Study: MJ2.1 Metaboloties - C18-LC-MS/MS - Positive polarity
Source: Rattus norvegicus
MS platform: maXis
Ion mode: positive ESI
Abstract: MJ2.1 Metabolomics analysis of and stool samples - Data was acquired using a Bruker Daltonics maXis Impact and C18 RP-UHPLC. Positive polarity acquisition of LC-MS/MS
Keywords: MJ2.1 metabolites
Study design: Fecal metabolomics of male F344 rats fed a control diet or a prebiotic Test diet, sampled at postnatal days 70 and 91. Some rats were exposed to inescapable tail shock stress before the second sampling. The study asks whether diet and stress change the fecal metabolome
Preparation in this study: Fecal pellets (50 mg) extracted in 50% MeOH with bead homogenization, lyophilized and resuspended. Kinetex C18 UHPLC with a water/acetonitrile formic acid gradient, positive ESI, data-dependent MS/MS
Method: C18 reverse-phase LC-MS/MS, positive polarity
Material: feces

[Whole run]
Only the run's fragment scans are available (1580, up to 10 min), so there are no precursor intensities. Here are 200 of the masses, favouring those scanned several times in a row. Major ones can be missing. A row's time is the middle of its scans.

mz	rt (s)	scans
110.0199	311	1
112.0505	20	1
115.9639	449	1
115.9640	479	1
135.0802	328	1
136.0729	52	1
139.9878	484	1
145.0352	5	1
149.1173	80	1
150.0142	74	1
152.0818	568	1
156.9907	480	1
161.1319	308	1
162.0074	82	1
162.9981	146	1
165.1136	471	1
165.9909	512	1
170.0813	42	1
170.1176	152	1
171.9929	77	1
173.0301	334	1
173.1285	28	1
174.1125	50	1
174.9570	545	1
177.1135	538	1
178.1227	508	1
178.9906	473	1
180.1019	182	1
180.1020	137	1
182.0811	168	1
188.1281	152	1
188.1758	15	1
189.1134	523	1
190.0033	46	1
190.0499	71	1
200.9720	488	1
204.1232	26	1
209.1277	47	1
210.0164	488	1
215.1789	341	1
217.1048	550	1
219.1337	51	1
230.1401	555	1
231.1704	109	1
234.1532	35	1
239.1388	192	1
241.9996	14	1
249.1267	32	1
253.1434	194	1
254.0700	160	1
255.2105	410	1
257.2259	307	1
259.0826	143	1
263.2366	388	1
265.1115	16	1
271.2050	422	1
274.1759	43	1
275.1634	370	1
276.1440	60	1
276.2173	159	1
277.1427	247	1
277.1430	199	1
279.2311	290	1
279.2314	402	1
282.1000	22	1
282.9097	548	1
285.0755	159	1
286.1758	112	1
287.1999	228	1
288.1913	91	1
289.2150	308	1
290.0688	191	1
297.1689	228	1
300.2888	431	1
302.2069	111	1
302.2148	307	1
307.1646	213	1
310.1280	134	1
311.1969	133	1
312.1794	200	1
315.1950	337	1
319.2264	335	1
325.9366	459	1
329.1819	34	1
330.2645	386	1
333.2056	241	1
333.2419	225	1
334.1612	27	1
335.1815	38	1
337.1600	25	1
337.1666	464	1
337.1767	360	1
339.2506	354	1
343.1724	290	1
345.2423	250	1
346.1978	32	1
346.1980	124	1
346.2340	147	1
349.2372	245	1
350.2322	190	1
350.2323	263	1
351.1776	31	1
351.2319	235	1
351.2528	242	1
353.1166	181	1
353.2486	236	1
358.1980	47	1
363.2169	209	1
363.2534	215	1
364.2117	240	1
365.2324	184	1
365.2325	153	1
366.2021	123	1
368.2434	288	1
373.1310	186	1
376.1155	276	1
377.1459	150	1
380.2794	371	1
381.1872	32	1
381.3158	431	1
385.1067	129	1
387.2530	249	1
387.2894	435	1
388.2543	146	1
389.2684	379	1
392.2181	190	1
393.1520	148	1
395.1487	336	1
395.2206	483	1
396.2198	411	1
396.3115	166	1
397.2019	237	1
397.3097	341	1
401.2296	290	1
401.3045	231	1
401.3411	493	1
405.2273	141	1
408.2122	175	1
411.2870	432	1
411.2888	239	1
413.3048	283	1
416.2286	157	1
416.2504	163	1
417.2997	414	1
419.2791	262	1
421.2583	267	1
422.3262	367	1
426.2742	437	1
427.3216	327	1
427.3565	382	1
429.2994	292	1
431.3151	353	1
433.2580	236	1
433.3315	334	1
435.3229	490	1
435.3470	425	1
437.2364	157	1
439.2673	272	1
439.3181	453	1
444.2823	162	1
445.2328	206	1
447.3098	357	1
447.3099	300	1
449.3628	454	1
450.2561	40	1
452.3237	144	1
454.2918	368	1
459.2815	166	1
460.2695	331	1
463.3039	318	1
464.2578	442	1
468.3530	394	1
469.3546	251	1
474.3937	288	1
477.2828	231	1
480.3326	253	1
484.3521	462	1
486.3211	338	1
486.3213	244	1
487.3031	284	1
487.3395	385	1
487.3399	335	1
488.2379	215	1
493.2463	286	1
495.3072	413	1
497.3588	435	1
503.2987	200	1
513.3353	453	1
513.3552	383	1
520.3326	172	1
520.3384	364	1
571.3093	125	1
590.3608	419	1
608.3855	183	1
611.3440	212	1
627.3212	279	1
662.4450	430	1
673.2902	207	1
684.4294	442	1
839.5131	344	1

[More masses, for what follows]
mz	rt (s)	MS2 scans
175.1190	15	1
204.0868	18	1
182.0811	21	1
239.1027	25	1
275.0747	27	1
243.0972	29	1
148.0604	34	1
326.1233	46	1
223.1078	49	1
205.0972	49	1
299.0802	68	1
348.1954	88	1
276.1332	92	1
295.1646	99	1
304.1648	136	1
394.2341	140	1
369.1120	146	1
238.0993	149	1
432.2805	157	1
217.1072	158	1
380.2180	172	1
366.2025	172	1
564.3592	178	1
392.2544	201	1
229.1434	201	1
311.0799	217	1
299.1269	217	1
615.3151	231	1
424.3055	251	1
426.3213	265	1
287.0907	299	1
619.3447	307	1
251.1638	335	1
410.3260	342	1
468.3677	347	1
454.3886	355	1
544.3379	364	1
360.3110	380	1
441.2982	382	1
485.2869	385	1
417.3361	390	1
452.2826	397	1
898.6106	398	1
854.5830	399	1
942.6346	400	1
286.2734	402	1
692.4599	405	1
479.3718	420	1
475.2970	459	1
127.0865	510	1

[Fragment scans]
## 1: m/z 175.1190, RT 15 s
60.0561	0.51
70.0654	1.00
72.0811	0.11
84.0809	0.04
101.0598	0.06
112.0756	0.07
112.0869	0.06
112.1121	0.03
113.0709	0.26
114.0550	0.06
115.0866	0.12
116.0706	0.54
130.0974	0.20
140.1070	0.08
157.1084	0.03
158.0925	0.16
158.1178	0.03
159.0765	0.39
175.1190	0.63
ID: Tentative: Arginine (C6H14N4O2, [M+H]+), N=C(N)NCCCC(N)C(=O)O, or a close isomer.
Peak formulas, by exact mass:
- m/z 70.0654 C4H8N+
- m/z 72.0811 C4H10N+
- m/z 112.0869 C5H10N3+ (loss of CH5NO2)
- m/z 113.0709 C5H9N2O+ (loss of CH6N2O)
- m/z 115.0866 C5H11N2O+ (loss of CH4N2O)
- m/z 116.0706 C5H10NO2+ (loss of CH5N3)
- m/z 130.0974 C5H12N3O+ (loss of CH3NO)
- m/z 157.1084 C6H13N4O+ (loss of H2O)
- m/z 158.0925 C6H12N3O2+ (loss of NH3)
- m/z 175.1190 C6H15N4O2+ (precursor)

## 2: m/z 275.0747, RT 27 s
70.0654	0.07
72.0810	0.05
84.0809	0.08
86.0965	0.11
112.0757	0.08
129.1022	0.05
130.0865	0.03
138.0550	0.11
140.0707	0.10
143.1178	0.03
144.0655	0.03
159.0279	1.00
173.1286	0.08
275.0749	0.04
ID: Tentatively Deoxyinosine, O=c1[nH]cnc2c1ncn2C1CC(O)C(CO)O1 or a related isomer (C10H12N4O4, [M+Na]+).
Structure candidates for C10H12N4O4 [M+Na]+, most likely first:
- Deoxyinosine, O=c1[nH]cnc2c1ncn2C1CC(O)C(CO)O1 47%
- none of these 53%
Peak formulas, by exact mass:
- m/z 70.0654 C4H8N+
- m/z 72.0810 C4H10N+
- m/z 84.0809 C5H10N+
- m/z 112.0757 C6H10NO+
- m/z 138.0550 C7H8NO2+
- m/z 140.0707 C7H10NO2+
- m/z 159.0279 C5H4N4NaO+
- m/z 275.0749 C10H12N4NaO4+ (precursor)

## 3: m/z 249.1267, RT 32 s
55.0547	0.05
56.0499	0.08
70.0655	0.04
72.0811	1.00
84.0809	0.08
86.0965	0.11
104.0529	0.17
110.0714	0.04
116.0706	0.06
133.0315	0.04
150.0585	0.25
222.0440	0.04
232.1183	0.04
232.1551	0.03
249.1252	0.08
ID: C10H20N2O3S, [M+H]+: CSCCC(NC(=O)C(N)C(C)C)C(=O)O or an isomer (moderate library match).
Peak formulas, by exact mass:
- m/z 55.0547 C4H7+
- m/z 56.0499 C3H6N+
- m/z 70.0655 C4H8N+
- m/z 72.0811 C4H10N+
- m/z 84.0809 C5H10N+
- m/z 86.0965 C5H12N+
- m/z 104.0529 C4H10NS+
- m/z 133.0315 C5H9O2S+
- m/z 150.0585 C5H12NO2S+ (loss of C5H9NO)
- m/z 249.1252 C10H21N2O3S+ (precursor)

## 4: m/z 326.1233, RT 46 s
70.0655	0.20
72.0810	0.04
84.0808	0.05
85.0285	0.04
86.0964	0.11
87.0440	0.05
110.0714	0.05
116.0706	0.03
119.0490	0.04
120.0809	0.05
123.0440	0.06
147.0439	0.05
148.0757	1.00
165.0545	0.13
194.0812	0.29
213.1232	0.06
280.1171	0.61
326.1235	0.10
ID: Tentatively O=C(O)CCCC(NC(Cc1ccc(O)cc1)C(=O)O)C(=O)O or a related isomer (C15H19NO7, [M+H]+).
Structure candidates, most likely first:
- O=C(O)CCCC(NC(Cc1ccc(O)cc1)C(=O)O)C(=O)O as [M+H]+ 35%
- CC(=O)OC(C)C(NC(Cc1ccc(O)cc1)C(=O)O)C(=O)O as [M+H]+ 4%
- N-Fructosyl tyrosine, O=C(O)C(Cc1ccc(O)cc1)NCC1(O)OC(CO)C(O)C1O as [M+H-H2O]+ 3%
- none of these 58%
Peak formulas, by exact mass:
- m/z 70.0655 C4H8N+
- m/z 72.0810 C4H10N+
- m/z 84.0808 C5H10N+
- m/z 86.0964 C5H12N+
- m/z 87.0440 C4H7O2+
- m/z 120.0809 C8H10N+
- m/z 123.0440 C7H7O2+
- m/z 147.0439 C9H7O2+
- m/z 148.0757 C9H10NO+
- m/z 165.0545 C9H9O3+
- m/z 194.0812 C10H12NO3+
- m/z 280.1171 C14H18NO5+ (loss of CH2O2)
- m/z 326.1235 C15H20NO7+ (precursor)

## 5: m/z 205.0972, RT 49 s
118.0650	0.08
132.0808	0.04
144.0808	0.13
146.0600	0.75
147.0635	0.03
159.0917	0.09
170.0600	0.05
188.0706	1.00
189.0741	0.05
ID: C11H12N2O2, seen as [M+H]+. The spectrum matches Tryptophan, NC(Cc1c[nH]c2ccccc12)C(=O)O (MSI level 2). Ambiguous: O=C(O)CNCc1c[nH]c2ccccc12 fits too.
Peak formulas, by exact mass:
- m/z 118.0650 C8H8N+ (loss of C3H5NO2)
- m/z 132.0808 C9H10N+ (loss of C2H3NO2)
- m/z 144.0808 C10H10N+ (loss of CH3NO2)
- m/z 146.0600 C9H8NO+ (loss of C2H5NO)
- m/z 159.0917 C10H11N2+ (loss of CH2O2)
- m/z 170.0600 C11H8NO+ (loss of H2O + NH3)
- m/z 188.0706 C11H10NO2+ (loss of NH3)

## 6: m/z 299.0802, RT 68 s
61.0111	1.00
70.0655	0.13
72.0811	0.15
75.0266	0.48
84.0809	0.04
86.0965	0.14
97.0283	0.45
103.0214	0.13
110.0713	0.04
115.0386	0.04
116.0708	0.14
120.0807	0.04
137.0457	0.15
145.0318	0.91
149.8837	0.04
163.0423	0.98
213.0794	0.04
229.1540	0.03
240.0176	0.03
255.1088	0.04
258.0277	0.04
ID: [M+H]+ of 5'-Methylthioinosine (C11H14N4O4S); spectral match. CSCC1OC(n2cnc3c(=O)nc[nH]c32)C(O)C1O.
Peak formulas, by exact mass:
- m/z 61.0111 C2H5S+
- m/z 75.0266 C3H7S+
- m/z 97.0283 C5H5O2+
- m/z 103.0214 C4H7OS+
- m/z 115.0386 C5H7O3+
- m/z 137.0457 C5H5N4O+ (piece *n1cnc2c(=O)nc[nH]c21)
- m/z 145.0318 C6H9O2S+
- m/z 163.0423 C6H11O3S+ (piece *C1OC(CSC)C(O)C1O)

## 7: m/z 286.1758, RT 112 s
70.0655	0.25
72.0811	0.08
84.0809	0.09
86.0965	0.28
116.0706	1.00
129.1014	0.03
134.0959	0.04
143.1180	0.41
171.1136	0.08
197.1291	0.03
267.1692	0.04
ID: Tentatively Ala-Val-Pro, CC(N)C(=O)NC(C(=O)N1CCCC1C(=O)O)C(C)C or a related isomer (C13H23N3O4, [M+H]+).
Peak formulas, by exact mass:
- m/z 70.0655 C4H8N+
- m/z 72.0811 C4H10N+
- m/z 84.0809 C5H10N+
- m/z 86.0965 C5H12N+
- m/z 116.0706 C5H10NO2+
- m/z 134.0959 C9H12N+
- m/z 143.1180 C7H15N2O+
- m/z 171.1136 C8H15N2O2+

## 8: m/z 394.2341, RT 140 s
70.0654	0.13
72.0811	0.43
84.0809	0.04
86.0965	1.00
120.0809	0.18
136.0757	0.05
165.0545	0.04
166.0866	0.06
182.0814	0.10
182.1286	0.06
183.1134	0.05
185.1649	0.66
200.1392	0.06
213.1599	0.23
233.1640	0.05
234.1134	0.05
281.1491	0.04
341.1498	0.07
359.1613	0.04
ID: Tentatively Leu-Val-Tyr, CC(C)CC(N)C(=O)NC(C(=O)NC(Cc1ccc(O)cc1)C(=O)O)C(C)C or a related isomer (C20H31N3O5, [M+H]+).
Structure candidates for C20H31N3O5 [M+H]+, most likely first:
- Leu-Val-Tyr, CC(C)CC(N)C(=O)NC(C(=O)NC(Cc1ccc(O)cc1)C(=O)O)C(C)C 41%
- Ile-Val-Tyr, CCC(C)C(N)C(=O)NC(C(=O)NC(Cc1ccc(O)cc1)C(=O)O)C(C)C 12%
- none of these 47%
Peak formulas, by exact mass:
- m/z 70.0654 C4H8N+
- m/z 72.0811 C4H10N+
- m/z 84.0809 C5H10N+
- m/z 86.0965 C5H12N+
- m/z 120.0809 C8H10N+
- m/z 136.0757 C8H10NO+
- m/z 165.0545 C9H9O3+
- m/z 166.0866 C9H12NO2+
- m/z 182.0814 C9H12NO3+
- m/z 182.1286 C9H16N3O+
- m/z 183.1134 C9H15N2O2+
- m/z 185.1649 C10H21N2O+
- m/z 200.1392 C9H18N3O2+
- m/z 213.1599 C11H21N2O2+
- m/z 233.1640 C14H21N2O+
- m/z 234.1134 C13H16NO3+

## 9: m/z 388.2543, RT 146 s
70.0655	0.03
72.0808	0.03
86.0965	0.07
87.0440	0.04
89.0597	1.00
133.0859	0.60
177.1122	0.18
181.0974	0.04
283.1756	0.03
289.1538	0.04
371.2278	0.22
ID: Likely Octaethylene glycol, OCCOCCOCCOCCOCCOCCOCCOCCO (C16H34O9, [M+NH4]+).
Structure candidates for C16H34O9 [M+NH4]+, most likely first:
- Octaethylene glycol, OCCOCCOCCOCCOCCOCCOCCOCCO 89%
- none of these 11%
Peak formulas, by exact mass:
- m/z 89.0597 C4H9O2+ (piece *CCOCCO)
- m/z 133.0859 C6H13O3+ (piece *CCOCCOCCO)
- m/z 177.1122 C8H17O4+ (piece *CCOCCOCCOCCO)
- m/z 371.2278 C16H35O9+ (loss of NH3)

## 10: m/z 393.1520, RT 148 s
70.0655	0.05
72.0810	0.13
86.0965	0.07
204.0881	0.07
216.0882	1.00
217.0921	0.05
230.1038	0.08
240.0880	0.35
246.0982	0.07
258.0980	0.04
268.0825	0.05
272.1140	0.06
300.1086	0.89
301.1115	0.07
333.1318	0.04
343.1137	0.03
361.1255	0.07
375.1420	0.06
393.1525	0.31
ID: [M+H]+ of C16H20N6O6; best candidate, uncertain: COC(=O)NC(C(=O)OC)C(O)Cc1c(C)nc2n(C)c3nc[nH]c3c(=O)n12.
Structure candidates for C16H20N6O6 [M+H]+, most likely first:
- COC(=O)NC(C(=O)OC)C(O)Cc1c(C)nc2n(C)c3nc[nH]c3c(=O)n12 66%
- COC(=O)NC(CC(O)c1c(C)nc2n(C)c3nc[nH]c3c(=O)n12)C(=O)OC (in silico) 3%
- none of these 31%
Peak formulas, by exact mass:
- m/z 70.0655 C4H8N+
- m/z 72.0810 C4H10N+
- m/z 86.0965 C5H12N+
- m/z 204.0881 C9H10N5O+
- m/z 216.0882 C10H10N5O+
- m/z 230.1038 C11H12N5O+
- m/z 300.1086 C14H14N5O3+ (loss of C2H7NO3)
- m/z 333.1318 C14H17N6O4+ (loss of C2H4O2)
- m/z 361.1255 C15H17N6O5+ (loss of CH4O)
- m/z 375.1420 C16H19N6O5+ (loss of H2O)
- m/z 393.1525 C16H21N6O6+ (precursor)

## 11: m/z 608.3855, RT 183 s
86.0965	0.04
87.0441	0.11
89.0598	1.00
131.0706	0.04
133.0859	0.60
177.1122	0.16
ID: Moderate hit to HO-PEG13-OH, OCCOCCOCCOCCOCCOCCOCCOCCOCCOCCOCCOCCOCCO; C26H54O14 as [M+NH4]+. The formula is firmer than the structure.
Peak formulas, by exact mass:
- m/z 87.0441 C4H7O2+
- m/z 89.0598 C4H9O2+
- m/z 133.0859 C6H13O3+
- m/z 177.1122 C8H17O4+

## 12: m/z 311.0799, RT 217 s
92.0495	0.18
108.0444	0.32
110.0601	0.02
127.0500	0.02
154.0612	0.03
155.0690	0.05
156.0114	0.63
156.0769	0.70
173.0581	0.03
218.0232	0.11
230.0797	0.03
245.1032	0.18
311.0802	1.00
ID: Sulfadimethoxine, C12H14N4O4S, [M+H]+, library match (level 2). SMILES COc1cc(NS(=O)(=O)c2ccc(N)cc2)nc(OC)n1 Could also be Sulfadoxine (COc1ncnc(NS(=O)(=O)c2ccc(N)cc2)c1OC).
Peak formulas, by exact mass:
- m/z 92.0495 C6H6N+
- m/z 108.0444 C6H6NO+
- m/z 110.0601 C6H8NO+
- m/z 127.0500 C5H7N2O2+
- m/z 154.0612 C6H8N3O2+
- m/z 156.0114 C6H6NO2S+
- m/z 156.0769 C6H10N3O2+
- m/z 218.0232 C6H8N3O4S+ (loss of C6H7N)
- m/z 245.1032 C12H13N4O2+ (loss of H2O2S)
- m/z 311.0802 C12H15N4O4S+ (precursor)

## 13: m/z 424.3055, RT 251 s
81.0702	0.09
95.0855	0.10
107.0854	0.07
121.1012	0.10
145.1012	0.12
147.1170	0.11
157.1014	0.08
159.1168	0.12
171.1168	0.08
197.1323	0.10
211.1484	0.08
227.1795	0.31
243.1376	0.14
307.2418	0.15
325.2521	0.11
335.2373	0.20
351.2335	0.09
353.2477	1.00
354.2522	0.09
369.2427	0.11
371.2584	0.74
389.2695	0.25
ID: [M+NH4]+ of C24H38O5; probably CC(CCC(=O)O)C1CCC2C3C(=O)C(O)C4CC(O)CCC4(C)C3CCC12C or a near isomer.
Structure candidates for C24H38O5 [M+NH4]+, most likely first:
- CC(CCC(=O)O)C1CCC2C3C(=O)C(O)C4CC(O)CCC4(C)C3CCC12C 14%
- none of these 86%
Peak formulas, by exact mass:
- m/z 81.0702 C6H9+
- m/z 95.0855 C7H11+
- m/z 107.0854 C8H11+
- m/z 121.1012 C9H13+
- m/z 145.1012 C11H13+
- m/z 147.1170 C11H15+
- m/z 157.1014 C12H13+
- m/z 159.1168 C12H15+
- m/z 171.1168 C13H15+
- m/z 197.1323 C15H17+
- m/z 211.1484 C16H19+
- m/z 227.1795 C17H23+
- m/z 307.2418 C23H31+
- m/z 325.2521 C23H33O+
- m/z 335.2373 C24H31O+
- m/z 353.2477 C24H33O2+
- m/z 371.2584 C24H35O3+ (loss of 2 H2O + NH3)
- m/z 389.2695 C24H37O4+ (loss of H2O + NH3)

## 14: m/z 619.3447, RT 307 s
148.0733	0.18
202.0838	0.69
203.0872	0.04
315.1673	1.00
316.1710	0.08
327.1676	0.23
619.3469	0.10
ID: Likely Stercobilinogen, CCC1C(=O)NC(Cc2[nH]c(Cc3[nH]c(CC4NC(=O)C(C)C4CC)c(C)c3CCC(=O)O)c(CCC(=O)O)c2C)C1C (C33H48N4O6, [M+Na]+).
Structure candidates for C33H48N4O6 [M+Na]+, most likely first:
- Stercobilinogen, CCC1C(=O)NC(Cc2[nH]c(Cc3[nH]c(CC4NC(=O)C(C)C4CC)c(C)c3CCC(=O)O)c(CCC(=O)O)c2C)C1C 77%
- none of these 23%
Peak formulas, by exact mass:
- m/z 148.0733 C7H11NNaO+
- m/z 202.0838 C10H13NNaO2+
- m/z 619.3469 C33H48N4NaO6+ (precursor)

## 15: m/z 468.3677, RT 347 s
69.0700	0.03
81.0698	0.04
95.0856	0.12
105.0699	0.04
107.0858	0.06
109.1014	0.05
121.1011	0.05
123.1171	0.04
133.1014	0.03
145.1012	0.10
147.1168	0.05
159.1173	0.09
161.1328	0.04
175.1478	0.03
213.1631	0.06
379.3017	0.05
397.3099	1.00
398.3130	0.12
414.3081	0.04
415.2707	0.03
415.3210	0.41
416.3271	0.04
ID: trihydroxycholestanoic acid, C27H46O5, [M+NH4]+, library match (level 2). SMILES C1C2C(C(O)CC3CC(O)CCC32C)C2CCC(C(C)CCCC(C)C(=O)O)C2(C)C1O.
Peak formulas, by exact mass:
- m/z 81.0698 C6H9+
- m/z 95.0856 C7H11+
- m/z 105.0699 C8H9+
- m/z 107.0858 C8H11+
- m/z 109.1014 C8H13+
- m/z 121.1011 C9H13+
- m/z 123.1171 C9H15+
- m/z 133.1014 C10H13+
- m/z 145.1012 C11H13+
- m/z 147.1168 C11H15+
- m/z 159.1173 C12H15+
- m/z 161.1328 C12H17+
- m/z 213.1631 C16H21+
- m/z 379.3017 C27H39O+
- m/z 397.3099 C27H41O2+
- m/z 415.3210 C27H43O3+ (loss of 2 H2O + NH3)

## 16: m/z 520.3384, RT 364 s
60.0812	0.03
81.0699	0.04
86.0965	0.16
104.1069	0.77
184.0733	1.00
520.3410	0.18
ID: Level 3: LPC 18:2 | C26H50NO7P | [M+H]+.
Peak formulas, by exact mass:
- m/z 81.0699 C6H9+
- m/z 86.0965 C5H12N+
- m/z 104.1069 C5H14NO+
- m/z 184.0733 C5H15NO4P+
- m/z 520.3410 C26H51NO7P+ (precursor)

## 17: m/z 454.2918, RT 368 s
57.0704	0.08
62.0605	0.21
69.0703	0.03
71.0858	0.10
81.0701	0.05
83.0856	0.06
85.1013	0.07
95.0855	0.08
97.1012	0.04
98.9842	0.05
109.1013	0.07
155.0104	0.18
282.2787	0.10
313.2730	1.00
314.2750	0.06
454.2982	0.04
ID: lysophosphatidylethanolamine; LPE 16:0; C21H44NO7P; [M+H]+. Branching and the place of the chain on the backbone are not determined.
Peak formulas, by exact mass:
- m/z 57.0704 C4H9+
- m/z 62.0605 C2H8NO+
- m/z 71.0858 C5H11+
- m/z 81.0701 C6H9+
- m/z 83.0856 C6H11+
- m/z 85.1013 C6H13+
- m/z 95.0855 C7H11+
- m/z 98.9842 H4O4P+
- m/z 109.1013 C8H13+
- m/z 155.0104 C3H8O5P+
- m/z 282.2787 C18H36NO+
- m/z 313.2730 C19H37O3+
- m/z 454.2982 C21H45NO7P+ (precursor)

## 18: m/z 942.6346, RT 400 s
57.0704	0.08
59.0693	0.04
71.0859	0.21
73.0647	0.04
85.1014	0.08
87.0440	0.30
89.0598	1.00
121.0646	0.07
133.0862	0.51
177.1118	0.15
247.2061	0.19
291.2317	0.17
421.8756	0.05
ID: Tentatively CCCCCCCCCc1ccc(OCCOCCOCCOCCOCCOCCOCCOCCOCCOCCOCCOCCOCCOCCOCCOCCO)cc1 or a related isomer (C47H88O17, [M+NH4]+).
Structure candidates for C47H88O17 [M+NH4]+, most likely first:
- CCCCCCCCCc1ccc(OCCOCCOCCOCCOCCOCCOCCOCCOCCOCCOCCOCCOCCOCCOCCOCCO)cc1 37%
- CCCCCCC(C)(C)c1ccc(OCCOCCOCCOCCOCCOCCOCCOCCOCCOCCOCCOCCOCCOCCOCCOCCO)cc1 7%
- CCCCCC(C)(CC)c1ccc(OCCOCCOCCOCCOCCOCCOCCOCCOCCOCCOCCOCCOCCOCCOCCOCCO)cc1 6%
- CCCC(C)(CC(C)C)c1ccc(OCCOCCOCCOCCOCCOCCOCCOCCOCCOCCOCCOCCOCCOCCOCCOCCO)cc1 6%
- none of these 44%
Peak formulas, by exact mass:
- m/z 57.0704 C4H9+
- m/z 71.0859 C5H11+
- m/z 73.0647 C4H9O+
- m/z 85.1014 C6H13+
- m/z 87.0440 C4H7O2+
- m/z 89.0598 C4H9O2+
- m/z 121.0646 C8H9O+
- m/z 133.0862 C6H13O3+
- m/z 177.1118 C8H17O4+
- m/z 247.2061 C17H27O+
- m/z 291.2317 C19H31O2+

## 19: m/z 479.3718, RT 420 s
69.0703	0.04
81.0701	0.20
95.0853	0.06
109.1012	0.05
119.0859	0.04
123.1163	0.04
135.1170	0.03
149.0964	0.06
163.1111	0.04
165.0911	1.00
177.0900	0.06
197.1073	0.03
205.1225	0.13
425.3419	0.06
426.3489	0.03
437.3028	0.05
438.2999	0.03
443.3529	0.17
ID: Tentatively Cc1c(C)c2c(c(C)c1O)CCC(C)(CCCC(C)CCCC(C)(O)CCC(O)C(C)(C)O)O2 or a related isomer (C29H50O5, [M+H]+).
Structure candidates for C29H50O5 [M+H]+, most likely first:
- Cc1c(C)c2c(c(C)c1O)CCC(C)(CCCC(C)CCCC(C)(O)CCC(O)C(C)(C)O)O2 6%
- CCC(O)C(O)CCC(C)(O)CCCC(C)CCCC1(C)CCc2c(C)c(O)c(C)c(C)c2O1 6%
- Cc1c(C)c2c(c(C)c1O)CCC(C)(CCCC(CO)CCCC(CO)CCCC(C)CO)O2 4%
- none of these 84%
Peak formulas, by exact mass:
- m/z 69.0703 C5H9+
- m/z 81.0701 C6H9+
- m/z 95.0853 C7H11+
- m/z 109.1012 C8H13+
- m/z 149.0964 C10H13O+
- m/z 163.1111 C11H15O+
- m/z 165.0911 C10H13O2+
- m/z 177.0900 C11H13O2+
- m/z 205.1225 C13H17O2+
- m/z 425.3419 C29H45O2+ (loss of 3 H2O)
- m/z 443.3529 C29H47O3+ (loss of 2 H2O)

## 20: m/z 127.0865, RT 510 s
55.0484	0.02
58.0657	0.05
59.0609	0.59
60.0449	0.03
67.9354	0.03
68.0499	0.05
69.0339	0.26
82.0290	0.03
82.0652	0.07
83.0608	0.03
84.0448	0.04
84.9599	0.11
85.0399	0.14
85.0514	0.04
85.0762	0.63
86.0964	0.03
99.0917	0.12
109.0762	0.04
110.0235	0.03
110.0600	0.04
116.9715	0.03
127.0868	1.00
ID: [M+H]+ of C6H10N2O; best candidate, uncertain: 2,4-dimethyl-4,5-dihydro-1H-pyrimidin-6-one, CC1=NC(C)CC(=O)N1.
Structure candidates for C6H10N2O [M+H]+, most likely first:
- 2,4-dimethyl-4,5-dihydro-1H-pyrimidin-6-one, CC1=NC(C)CC(=O)N1 62%
- 2-methyl-1,4,5,6-tetrahydro-1,3-diazepin-7-one, CC1=NCCCC(=O)N1 4%
- none of these 34%
Peak formulas, by exact mass:
- m/z 58.0657 C3H8N+ (loss of C3H3NO)
- m/z 59.0609 C2H7N2+ (loss of C4H4O)
- m/z 60.0449 C2H6NO+ (loss of C4H5N)
- m/z 68.0499 C4H6N+ (loss of C2H5NO)
- m/z 69.0339 C4H5O+ (loss of C2H6N2)
- m/z 82.0290 C4H4NO+ (loss of C2H7N)
- m/z 82.0652 C5H8N+ (loss of CH3NO)
- m/z 83.0608 C4H7N2+ (loss of C2H4O)
- m/z 84.0448 C4H6NO+ (loss of C2H5N)
- m/z 85.0399 C3H5N2O+ (loss of C3H6)
- m/z 85.0762 C4H9N2+ (loss of C2H2O)
- m/z 99.0917 C5H11N2+ (loss of CO)
- m/z 109.0762 C6H9N2+ (loss of H2O)
- m/z 110.0600 C6H8NO+ (loss of NH3)
- m/z 127.0868 C6H11N2O+ (precursor)

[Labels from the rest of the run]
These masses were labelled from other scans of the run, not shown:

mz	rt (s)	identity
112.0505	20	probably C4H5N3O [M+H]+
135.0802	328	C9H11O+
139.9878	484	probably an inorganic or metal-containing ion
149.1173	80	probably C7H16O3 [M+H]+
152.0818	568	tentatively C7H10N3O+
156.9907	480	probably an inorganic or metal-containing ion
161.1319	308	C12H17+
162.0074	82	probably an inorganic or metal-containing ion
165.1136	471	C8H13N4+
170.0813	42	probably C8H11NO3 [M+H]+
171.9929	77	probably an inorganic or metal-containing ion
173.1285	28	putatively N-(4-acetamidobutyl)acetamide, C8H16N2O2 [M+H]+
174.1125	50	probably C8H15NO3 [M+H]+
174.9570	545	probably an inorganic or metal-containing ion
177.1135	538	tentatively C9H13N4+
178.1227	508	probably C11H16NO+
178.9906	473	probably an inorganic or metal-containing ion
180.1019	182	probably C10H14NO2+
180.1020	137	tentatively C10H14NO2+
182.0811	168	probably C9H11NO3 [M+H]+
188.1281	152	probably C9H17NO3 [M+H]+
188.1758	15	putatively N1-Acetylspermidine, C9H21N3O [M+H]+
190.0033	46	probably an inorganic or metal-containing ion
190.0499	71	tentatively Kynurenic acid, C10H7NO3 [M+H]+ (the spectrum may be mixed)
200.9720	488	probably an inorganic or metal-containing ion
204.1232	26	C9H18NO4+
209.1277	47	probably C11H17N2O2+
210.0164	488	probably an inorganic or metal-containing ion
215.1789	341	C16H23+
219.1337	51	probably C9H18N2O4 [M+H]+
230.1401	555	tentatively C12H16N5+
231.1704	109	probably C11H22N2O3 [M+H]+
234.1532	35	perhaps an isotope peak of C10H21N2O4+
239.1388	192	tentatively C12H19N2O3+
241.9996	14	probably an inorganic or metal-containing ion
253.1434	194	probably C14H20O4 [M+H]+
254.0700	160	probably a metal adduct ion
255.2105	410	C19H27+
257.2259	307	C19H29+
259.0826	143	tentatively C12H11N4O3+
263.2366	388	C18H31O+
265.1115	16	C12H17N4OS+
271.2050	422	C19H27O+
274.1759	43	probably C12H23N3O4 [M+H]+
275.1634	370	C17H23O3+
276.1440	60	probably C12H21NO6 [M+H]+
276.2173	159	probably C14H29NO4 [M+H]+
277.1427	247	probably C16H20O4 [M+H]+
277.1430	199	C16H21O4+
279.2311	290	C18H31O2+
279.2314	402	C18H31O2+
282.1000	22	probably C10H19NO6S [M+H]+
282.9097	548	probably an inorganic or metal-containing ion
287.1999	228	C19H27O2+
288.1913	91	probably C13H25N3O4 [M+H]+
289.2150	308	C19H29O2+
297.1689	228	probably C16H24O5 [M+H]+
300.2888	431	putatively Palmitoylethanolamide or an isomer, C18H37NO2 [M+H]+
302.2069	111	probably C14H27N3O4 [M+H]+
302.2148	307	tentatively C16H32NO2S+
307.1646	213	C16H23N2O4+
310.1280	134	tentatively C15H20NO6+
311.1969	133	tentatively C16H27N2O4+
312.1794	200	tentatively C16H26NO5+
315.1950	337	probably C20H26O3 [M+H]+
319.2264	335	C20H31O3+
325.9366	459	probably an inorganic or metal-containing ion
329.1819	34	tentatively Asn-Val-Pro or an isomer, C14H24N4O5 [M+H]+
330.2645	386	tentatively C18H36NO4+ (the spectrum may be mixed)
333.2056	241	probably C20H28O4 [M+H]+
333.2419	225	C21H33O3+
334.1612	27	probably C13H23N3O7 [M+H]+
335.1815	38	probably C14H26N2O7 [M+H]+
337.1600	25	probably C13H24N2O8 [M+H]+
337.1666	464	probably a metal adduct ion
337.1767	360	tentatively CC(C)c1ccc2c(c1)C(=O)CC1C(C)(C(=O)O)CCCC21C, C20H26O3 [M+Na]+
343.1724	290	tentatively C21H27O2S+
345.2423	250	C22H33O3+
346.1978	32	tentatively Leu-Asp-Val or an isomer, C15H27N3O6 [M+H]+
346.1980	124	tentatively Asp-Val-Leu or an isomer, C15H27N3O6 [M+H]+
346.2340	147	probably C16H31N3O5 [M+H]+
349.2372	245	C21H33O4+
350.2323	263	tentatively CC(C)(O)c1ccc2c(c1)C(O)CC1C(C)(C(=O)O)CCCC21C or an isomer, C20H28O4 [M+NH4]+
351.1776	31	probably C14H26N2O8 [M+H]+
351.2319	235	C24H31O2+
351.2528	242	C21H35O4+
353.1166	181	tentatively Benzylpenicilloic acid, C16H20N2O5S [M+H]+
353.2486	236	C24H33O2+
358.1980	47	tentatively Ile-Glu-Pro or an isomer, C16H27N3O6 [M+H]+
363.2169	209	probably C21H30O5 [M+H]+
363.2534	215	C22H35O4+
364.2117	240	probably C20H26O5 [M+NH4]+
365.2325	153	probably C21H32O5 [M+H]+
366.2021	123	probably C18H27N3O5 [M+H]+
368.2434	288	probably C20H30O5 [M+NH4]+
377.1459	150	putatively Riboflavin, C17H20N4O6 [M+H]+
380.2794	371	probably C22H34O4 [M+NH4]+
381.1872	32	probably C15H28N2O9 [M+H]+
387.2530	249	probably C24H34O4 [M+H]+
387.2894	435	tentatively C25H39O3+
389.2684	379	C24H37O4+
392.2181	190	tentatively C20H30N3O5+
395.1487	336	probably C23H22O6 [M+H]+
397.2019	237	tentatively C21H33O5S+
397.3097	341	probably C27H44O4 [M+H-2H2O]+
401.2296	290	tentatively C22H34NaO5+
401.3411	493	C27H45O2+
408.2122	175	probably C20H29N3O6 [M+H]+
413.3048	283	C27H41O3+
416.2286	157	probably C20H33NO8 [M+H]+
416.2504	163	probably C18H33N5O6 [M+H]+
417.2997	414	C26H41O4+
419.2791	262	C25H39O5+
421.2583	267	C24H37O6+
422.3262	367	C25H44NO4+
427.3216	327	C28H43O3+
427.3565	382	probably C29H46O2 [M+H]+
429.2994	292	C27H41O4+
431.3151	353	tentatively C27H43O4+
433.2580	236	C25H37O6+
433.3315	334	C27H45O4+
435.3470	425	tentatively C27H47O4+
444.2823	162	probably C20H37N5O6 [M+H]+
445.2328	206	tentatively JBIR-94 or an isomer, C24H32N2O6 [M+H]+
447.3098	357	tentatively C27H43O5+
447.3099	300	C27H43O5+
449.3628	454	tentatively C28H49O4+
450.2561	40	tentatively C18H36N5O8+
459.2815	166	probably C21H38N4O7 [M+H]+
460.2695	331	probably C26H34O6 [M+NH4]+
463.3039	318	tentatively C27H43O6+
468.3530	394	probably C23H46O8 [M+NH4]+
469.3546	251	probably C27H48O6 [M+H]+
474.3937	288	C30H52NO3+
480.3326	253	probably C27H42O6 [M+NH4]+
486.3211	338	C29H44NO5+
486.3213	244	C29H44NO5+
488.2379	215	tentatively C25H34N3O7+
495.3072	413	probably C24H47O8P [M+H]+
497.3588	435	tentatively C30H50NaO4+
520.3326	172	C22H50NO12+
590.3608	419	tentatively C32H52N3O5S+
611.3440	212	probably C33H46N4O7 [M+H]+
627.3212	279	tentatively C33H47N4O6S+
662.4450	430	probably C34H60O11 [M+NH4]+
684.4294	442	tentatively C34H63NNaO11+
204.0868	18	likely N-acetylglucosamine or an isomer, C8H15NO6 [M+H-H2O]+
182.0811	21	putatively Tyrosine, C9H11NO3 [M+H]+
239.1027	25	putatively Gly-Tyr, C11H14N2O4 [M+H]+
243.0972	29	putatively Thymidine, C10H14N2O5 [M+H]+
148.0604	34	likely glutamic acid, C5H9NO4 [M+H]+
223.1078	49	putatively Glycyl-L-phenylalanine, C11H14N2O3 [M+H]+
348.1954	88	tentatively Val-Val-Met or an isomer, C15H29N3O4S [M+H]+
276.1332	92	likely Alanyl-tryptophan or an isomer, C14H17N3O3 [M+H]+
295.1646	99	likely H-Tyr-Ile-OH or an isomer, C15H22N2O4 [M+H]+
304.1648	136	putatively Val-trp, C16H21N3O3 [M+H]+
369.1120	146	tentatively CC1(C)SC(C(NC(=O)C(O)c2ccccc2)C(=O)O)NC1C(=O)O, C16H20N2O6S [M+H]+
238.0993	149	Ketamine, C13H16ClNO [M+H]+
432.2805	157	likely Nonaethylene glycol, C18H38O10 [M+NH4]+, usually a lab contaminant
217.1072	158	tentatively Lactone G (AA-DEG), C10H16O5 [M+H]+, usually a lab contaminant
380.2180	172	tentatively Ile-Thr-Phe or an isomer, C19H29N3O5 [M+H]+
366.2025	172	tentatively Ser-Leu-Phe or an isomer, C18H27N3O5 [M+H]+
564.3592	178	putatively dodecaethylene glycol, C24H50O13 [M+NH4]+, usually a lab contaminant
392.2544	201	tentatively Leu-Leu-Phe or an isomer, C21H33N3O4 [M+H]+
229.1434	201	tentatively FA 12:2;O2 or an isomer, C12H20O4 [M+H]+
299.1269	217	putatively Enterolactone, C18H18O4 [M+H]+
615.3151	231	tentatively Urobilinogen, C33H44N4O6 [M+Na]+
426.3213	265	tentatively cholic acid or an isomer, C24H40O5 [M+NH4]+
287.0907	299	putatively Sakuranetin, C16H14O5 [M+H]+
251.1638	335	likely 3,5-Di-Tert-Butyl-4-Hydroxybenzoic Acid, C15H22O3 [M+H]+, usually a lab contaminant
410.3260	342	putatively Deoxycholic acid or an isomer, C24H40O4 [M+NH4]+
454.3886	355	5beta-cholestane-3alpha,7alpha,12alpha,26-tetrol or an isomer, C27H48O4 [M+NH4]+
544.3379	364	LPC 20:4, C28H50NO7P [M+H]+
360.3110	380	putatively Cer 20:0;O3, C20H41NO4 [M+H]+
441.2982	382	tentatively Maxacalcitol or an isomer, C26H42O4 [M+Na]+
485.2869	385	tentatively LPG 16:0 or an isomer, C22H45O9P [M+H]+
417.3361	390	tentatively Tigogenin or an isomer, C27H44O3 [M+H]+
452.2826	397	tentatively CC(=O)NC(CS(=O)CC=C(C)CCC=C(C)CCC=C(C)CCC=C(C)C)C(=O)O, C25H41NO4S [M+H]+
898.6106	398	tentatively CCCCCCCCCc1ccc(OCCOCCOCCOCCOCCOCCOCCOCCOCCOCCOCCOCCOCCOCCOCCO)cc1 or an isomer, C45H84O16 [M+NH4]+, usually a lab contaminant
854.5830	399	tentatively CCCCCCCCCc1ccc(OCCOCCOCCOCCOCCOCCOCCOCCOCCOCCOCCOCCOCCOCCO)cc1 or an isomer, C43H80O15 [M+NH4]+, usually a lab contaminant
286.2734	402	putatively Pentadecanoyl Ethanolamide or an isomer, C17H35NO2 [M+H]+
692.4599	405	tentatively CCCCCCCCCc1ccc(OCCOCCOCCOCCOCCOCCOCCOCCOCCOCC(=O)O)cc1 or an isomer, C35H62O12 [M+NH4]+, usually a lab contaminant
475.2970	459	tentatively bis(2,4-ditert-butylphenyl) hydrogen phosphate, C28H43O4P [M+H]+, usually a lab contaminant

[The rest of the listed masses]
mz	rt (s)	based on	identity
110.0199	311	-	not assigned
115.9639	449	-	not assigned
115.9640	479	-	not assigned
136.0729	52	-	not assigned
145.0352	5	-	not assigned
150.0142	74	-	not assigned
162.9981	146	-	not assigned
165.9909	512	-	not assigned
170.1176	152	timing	probably [M+H-H2O]+ of the molecule that gives 188.1281 (C9H17NO3)
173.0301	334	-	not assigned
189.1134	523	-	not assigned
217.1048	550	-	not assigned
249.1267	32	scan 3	tentatively CSCCC(NC(=O)C(N)C(C)C)C(=O)O or an isomer, C10H20N2O3S [M+H]+
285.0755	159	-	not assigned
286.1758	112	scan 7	tentatively Ala-Val-Pro or an isomer, C13H23N3O4 [M+H]+
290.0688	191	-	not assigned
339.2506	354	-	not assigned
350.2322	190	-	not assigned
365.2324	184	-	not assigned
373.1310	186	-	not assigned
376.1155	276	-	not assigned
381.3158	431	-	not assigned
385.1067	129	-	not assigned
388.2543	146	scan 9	likely Octaethylene glycol, C16H34O9 [M+NH4]+, usually a lab contaminant
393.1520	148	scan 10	tentatively COC(=O)NC(C(=O)OC)C(O)Cc1c(C)nc2n(C)c3nc[nH]c3c(=O)n12, C16H20N6O6 [M+H]+
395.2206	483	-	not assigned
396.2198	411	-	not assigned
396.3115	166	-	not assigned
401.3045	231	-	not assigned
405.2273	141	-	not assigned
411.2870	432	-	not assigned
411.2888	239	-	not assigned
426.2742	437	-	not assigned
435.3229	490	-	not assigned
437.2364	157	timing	probably [M+Na]+ of the molecule that gives 432.2805 (likely Nonaethylene glycol), usually a lab contaminant
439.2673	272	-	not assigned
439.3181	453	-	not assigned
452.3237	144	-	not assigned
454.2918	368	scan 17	LPE 16:0, C21H44NO7P [M+H]+
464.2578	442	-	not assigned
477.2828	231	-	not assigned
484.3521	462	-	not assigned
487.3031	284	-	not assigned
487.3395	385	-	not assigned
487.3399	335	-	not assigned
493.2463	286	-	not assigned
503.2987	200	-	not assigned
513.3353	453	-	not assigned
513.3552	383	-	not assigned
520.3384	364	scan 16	LPC 18:2, C26H50NO7P [M+H]+
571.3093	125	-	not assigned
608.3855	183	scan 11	tentatively HO-PEG13-OH or an isomer, C26H54O14 [M+NH4]+, usually a lab contaminant
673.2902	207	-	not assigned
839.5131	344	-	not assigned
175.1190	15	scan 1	tentatively Arginine or an isomer, C6H14N4O2 [M+H]+
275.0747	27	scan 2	tentatively Deoxyinosine or an isomer, C10H12N4O4 [M+Na]+
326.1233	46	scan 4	tentatively O=C(O)CCCC(NC(Cc1ccc(O)cc1)C(=O)O)C(=O)O or an isomer, C15H19NO7 [M+H]+
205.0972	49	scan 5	putatively Tryptophan or an isomer, C11H12N2O2 [M+H]+
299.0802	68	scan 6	putatively 5'-Methylthioinosine, C11H14N4O4S [M+H]+
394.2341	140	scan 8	tentatively Leu-Val-Tyr or an isomer, C20H31N3O5 [M+H]+
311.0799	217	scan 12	putatively Sulfadimethoxine or an isomer, C12H14N4O4S [M+H]+, often an added standard
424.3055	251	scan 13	likely CC(CCC(=O)O)C1CCC2C3C(=O)C(O)C4CC(O)CCC4(C)C3CCC12C or an isomer, C24H38O5 [M+NH4]+
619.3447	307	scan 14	likely Stercobilinogen, C33H48N4O6 [M+Na]+
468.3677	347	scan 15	putatively trihydroxycholestanoic acid, C27H46O5 [M+NH4]+
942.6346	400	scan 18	tentatively CCCCCCCCCc1ccc(OCCOCCOCCOCCOCCOCCOCCOCCOCCOCCOCCOCCOCCOCCOCCOCCO)cc1 or an isomer, C47H88O17 [M+NH4]+, usually a lab contaminant
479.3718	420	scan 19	tentatively Cc1c(C)c2c(c(C)c1O)CCC(C)(CCCC(C)CCCC(C)(O)CCC(O)C(C)(C)O)O2 or an isomer, C29H50O5 [M+H]+
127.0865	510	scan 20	tentatively 2,4-dimethyl-4,5-dihydro-1H-pyrimidin-6-one, C6H10N2O [M+H]+

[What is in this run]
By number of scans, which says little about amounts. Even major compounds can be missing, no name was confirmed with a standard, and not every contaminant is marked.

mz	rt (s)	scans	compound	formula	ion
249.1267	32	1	tentatively CSCCC(NC(=O)C(N)C(C)C)C(=O)O or an isomer	C10H20N2O3S	[M+H]+
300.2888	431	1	putatively Palmitoylethanolamide or an isomer	C18H37NO2	[M+H]+
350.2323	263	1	tentatively CC(C)(O)c1ccc2c(c1)C(O)CC1C(C)(C(=O)O)CCCC21C or an isomer	C20H28O4	[M+NH4]+
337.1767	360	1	tentatively CC(C)c1ccc2c(c1)C(=O)CC1C(C)(C(=O)O)CCCC21C	C20H26O3	[M+Na]+
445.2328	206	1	tentatively JBIR-94 or an isomer	C24H32N2O6	[M+H]+
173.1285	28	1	putatively N-(4-acetamidobutyl)acetamide	C8H16N2O2	[M+H]+
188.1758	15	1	putatively N1-Acetylspermidine	C9H21N3O	[M+H]+
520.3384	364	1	LPC 18:2	C26H50NO7P	[M+H]+
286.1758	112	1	tentatively Ala-Val-Pro or an isomer	C13H23N3O4	[M+H]+
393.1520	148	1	tentatively COC(=O)NC(C(=O)OC)C(O)Cc1c(C)nc2n(C)c3nc[nH]c3c(=O)n12	C16H20N6O6	[M+H]+
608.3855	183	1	tentatively HO-PEG13-OH or an isomer, usually a lab contaminant	C26H54O14	[M+NH4]+
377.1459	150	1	putatively Riboflavin	C17H20N4O6	[M+H]+
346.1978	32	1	tentatively Leu-Asp-Val or an isomer	C15H27N3O6	[M+H]+
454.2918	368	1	LPE 16:0	C21H44NO7P	[M+H]+
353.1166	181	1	tentatively Benzylpenicilloic acid	C16H20N2O5S	[M+H]+
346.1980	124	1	tentatively Asp-Val-Leu or an isomer	C15H27N3O6	[M+H]+
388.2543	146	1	likely Octaethylene glycol, usually a lab contaminant	C16H34O9	[M+NH4]+
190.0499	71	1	tentatively Kynurenic acid (the spectrum may be mixed)	C10H7NO3	[M+H]+
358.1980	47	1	tentatively Ile-Glu-Pro or an isomer	C16H27N3O6	[M+H]+
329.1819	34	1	tentatively Asn-Val-Pro or an isomer	C14H24N4O5	[M+H]+
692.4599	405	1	tentatively CCCCCCCCCc1ccc(OCCOCCOCCOCCOCCOCCOCCOCCOCCOCC(=O)O)cc1 or an isomer, usually a lab contaminant	C35H62O12	[M+NH4]+
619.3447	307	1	likely Stercobilinogen	C33H48N4O6	[M+Na]+
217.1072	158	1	tentatively Lactone G (AA-DEG), usually a lab contaminant	C10H16O5	[M+H]+
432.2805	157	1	likely Nonaethylene glycol, usually a lab contaminant	C18H38O10	[M+NH4]+
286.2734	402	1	putatively Pentadecanoyl Ethanolamide or an isomer	C17H35NO2	[M+H]+
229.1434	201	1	tentatively FA 12:2;O2 or an isomer	C12H20O4	[M+H]+
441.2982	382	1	tentatively Maxacalcitol or an isomer	C26H42O4	[M+Na]+
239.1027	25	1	putatively Gly-Tyr	C11H14N2O4	[M+H]+
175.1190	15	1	tentatively Arginine or an isomer	C6H14N4O2	[M+H]+
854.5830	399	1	tentatively CCCCCCCCCc1ccc(OCCOCCOCCOCCOCCOCCOCCOCCOCCOCCOCCOCCOCCOCCO)cc1 or an isomer, usually a lab contaminant	C43H80O15	[M+NH4]+
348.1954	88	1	tentatively Val-Val-Met or an isomer	C15H29N3O4S	[M+H]+
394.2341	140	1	tentatively Leu-Val-Tyr or an isomer	C20H31N3O5	[M+H]+
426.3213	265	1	tentatively cholic acid or an isomer	C24H40O5	[M+NH4]+
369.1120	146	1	tentatively CC1(C)SC(C(NC(=O)C(O)c2ccccc2)C(=O)O)NC1C(=O)O	C16H20N2O6S	[M+H]+
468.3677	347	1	putatively trihydroxycholestanoic acid	C27H46O5	[M+NH4]+
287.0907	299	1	putatively Sakuranetin	C16H14O5	[M+H]+
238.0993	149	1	Ketamine	C13H16ClNO	[M+H]+
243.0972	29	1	putatively Thymidine	C10H14N2O5	[M+H]+
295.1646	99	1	likely H-Tyr-Ile-OH or an isomer	C15H22N2O4	[M+H]+
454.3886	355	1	5beta-cholestane-3alpha,7alpha,12alpha,26-tetrol or an isomer	C27H48O4	[M+NH4]+
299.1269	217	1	putatively Enterolactone	C18H18O4	[M+H]+
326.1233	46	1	tentatively O=C(O)CCCC(NC(Cc1ccc(O)cc1)C(=O)O)C(=O)O or an isomer	C15H19NO7	[M+H]+
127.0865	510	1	tentatively 2,4-dimethyl-4,5-dihydro-1H-pyrimidin-6-one	C6H10N2O	[M+H]+
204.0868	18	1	likely N-acetylglucosamine or an isomer	C8H15NO6	[M+H-H2O]+
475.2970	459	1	tentatively bis(2,4-ditert-butylphenyl) hydrogen phosphate, usually a lab contaminant	C28H43O4P	[M+H]+
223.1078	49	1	putatively Glycyl-L-phenylalanine	C11H14N2O3	[M+H]+
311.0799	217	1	putatively Sulfadimethoxine or an isomer, often an added standard	C12H14N4O4S	[M+H]+
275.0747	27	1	tentatively Deoxyinosine or an isomer	C10H12N4O4	[M+Na]+
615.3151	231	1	tentatively Urobilinogen	C33H44N4O6	[M+Na]+
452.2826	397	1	tentatively CC(=O)NC(CS(=O)CC=C(C)CCC=C(C)CCC=C(C)CCC=C(C)C)C(=O)O	C25H41NO4S	[M+H]+
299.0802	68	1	putatively 5'-Methylthioinosine	C11H14N4O4S	[M+H]+
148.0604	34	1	likely glutamic acid	C5H9NO4	[M+H]+
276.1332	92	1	likely Alanyl-tryptophan or an isomer	C14H17N3O3	[M+H]+
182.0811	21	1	putatively Tyrosine	C9H11NO3	[M+H]+
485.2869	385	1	tentatively LPG 16:0 or an isomer	C22H45O9P	[M+H]+
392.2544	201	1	tentatively Leu-Leu-Phe or an isomer	C21H33N3O4	[M+H]+
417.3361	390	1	tentatively Tigogenin or an isomer	C27H44O3	[M+H]+
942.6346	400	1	tentatively CCCCCCCCCc1ccc(OCCOCCOCCOCCOCCOCCOCCOCCOCCOCCOCCOCCOCCOCCOCCOCCO)cc1 or an isomer, usually a lab contaminant	C47H88O17	[M+NH4]+
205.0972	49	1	putatively Tryptophan or an isomer	C11H12N2O2	[M+H]+
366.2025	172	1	tentatively Ser-Leu-Phe or an isomer	C18H27N3O5	[M+H]+
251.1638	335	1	likely 3,5-Di-Tert-Butyl-4-Hydroxybenzoic Acid, usually a lab contaminant	C15H22O3	[M+H]+
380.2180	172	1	tentatively Ile-Thr-Phe or an isomer	C19H29N3O5	[M+H]+
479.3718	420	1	tentatively Cc1c(C)c2c(c(C)c1O)CCC(C)(CCCC(C)CCCC(C)(O)CCC(O)C(C)(C)O)O2 or an isomer	C29H50O5	[M+H]+
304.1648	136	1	putatively Val-trp	C16H21N3O3	[M+H]+
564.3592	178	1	putatively dodecaethylene glycol, usually a lab contaminant	C24H50O13	[M+NH4]+
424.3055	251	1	likely CC(CCC(=O)O)C1CCC2C3C(=O)C(O)C4CC(O)CCC4(C)C3CCC12C or an isomer	C24H38O5	[M+NH4]+
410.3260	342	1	putatively Deoxycholic acid or an isomer	C24H40O4	[M+NH4]+
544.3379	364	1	LPC 20:4	C28H50NO7P	[M+H]+
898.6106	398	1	tentatively CCCCCCCCCc1ccc(OCCOCCOCCOCCOCCOCCOCCOCCOCCOCCOCCOCCOCCOCCOCCO)cc1 or an isomer, usually a lab contaminant	C45H84O16	[M+NH4]+
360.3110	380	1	putatively Cer 20:0;O3	C20H41NO4	[M+H]+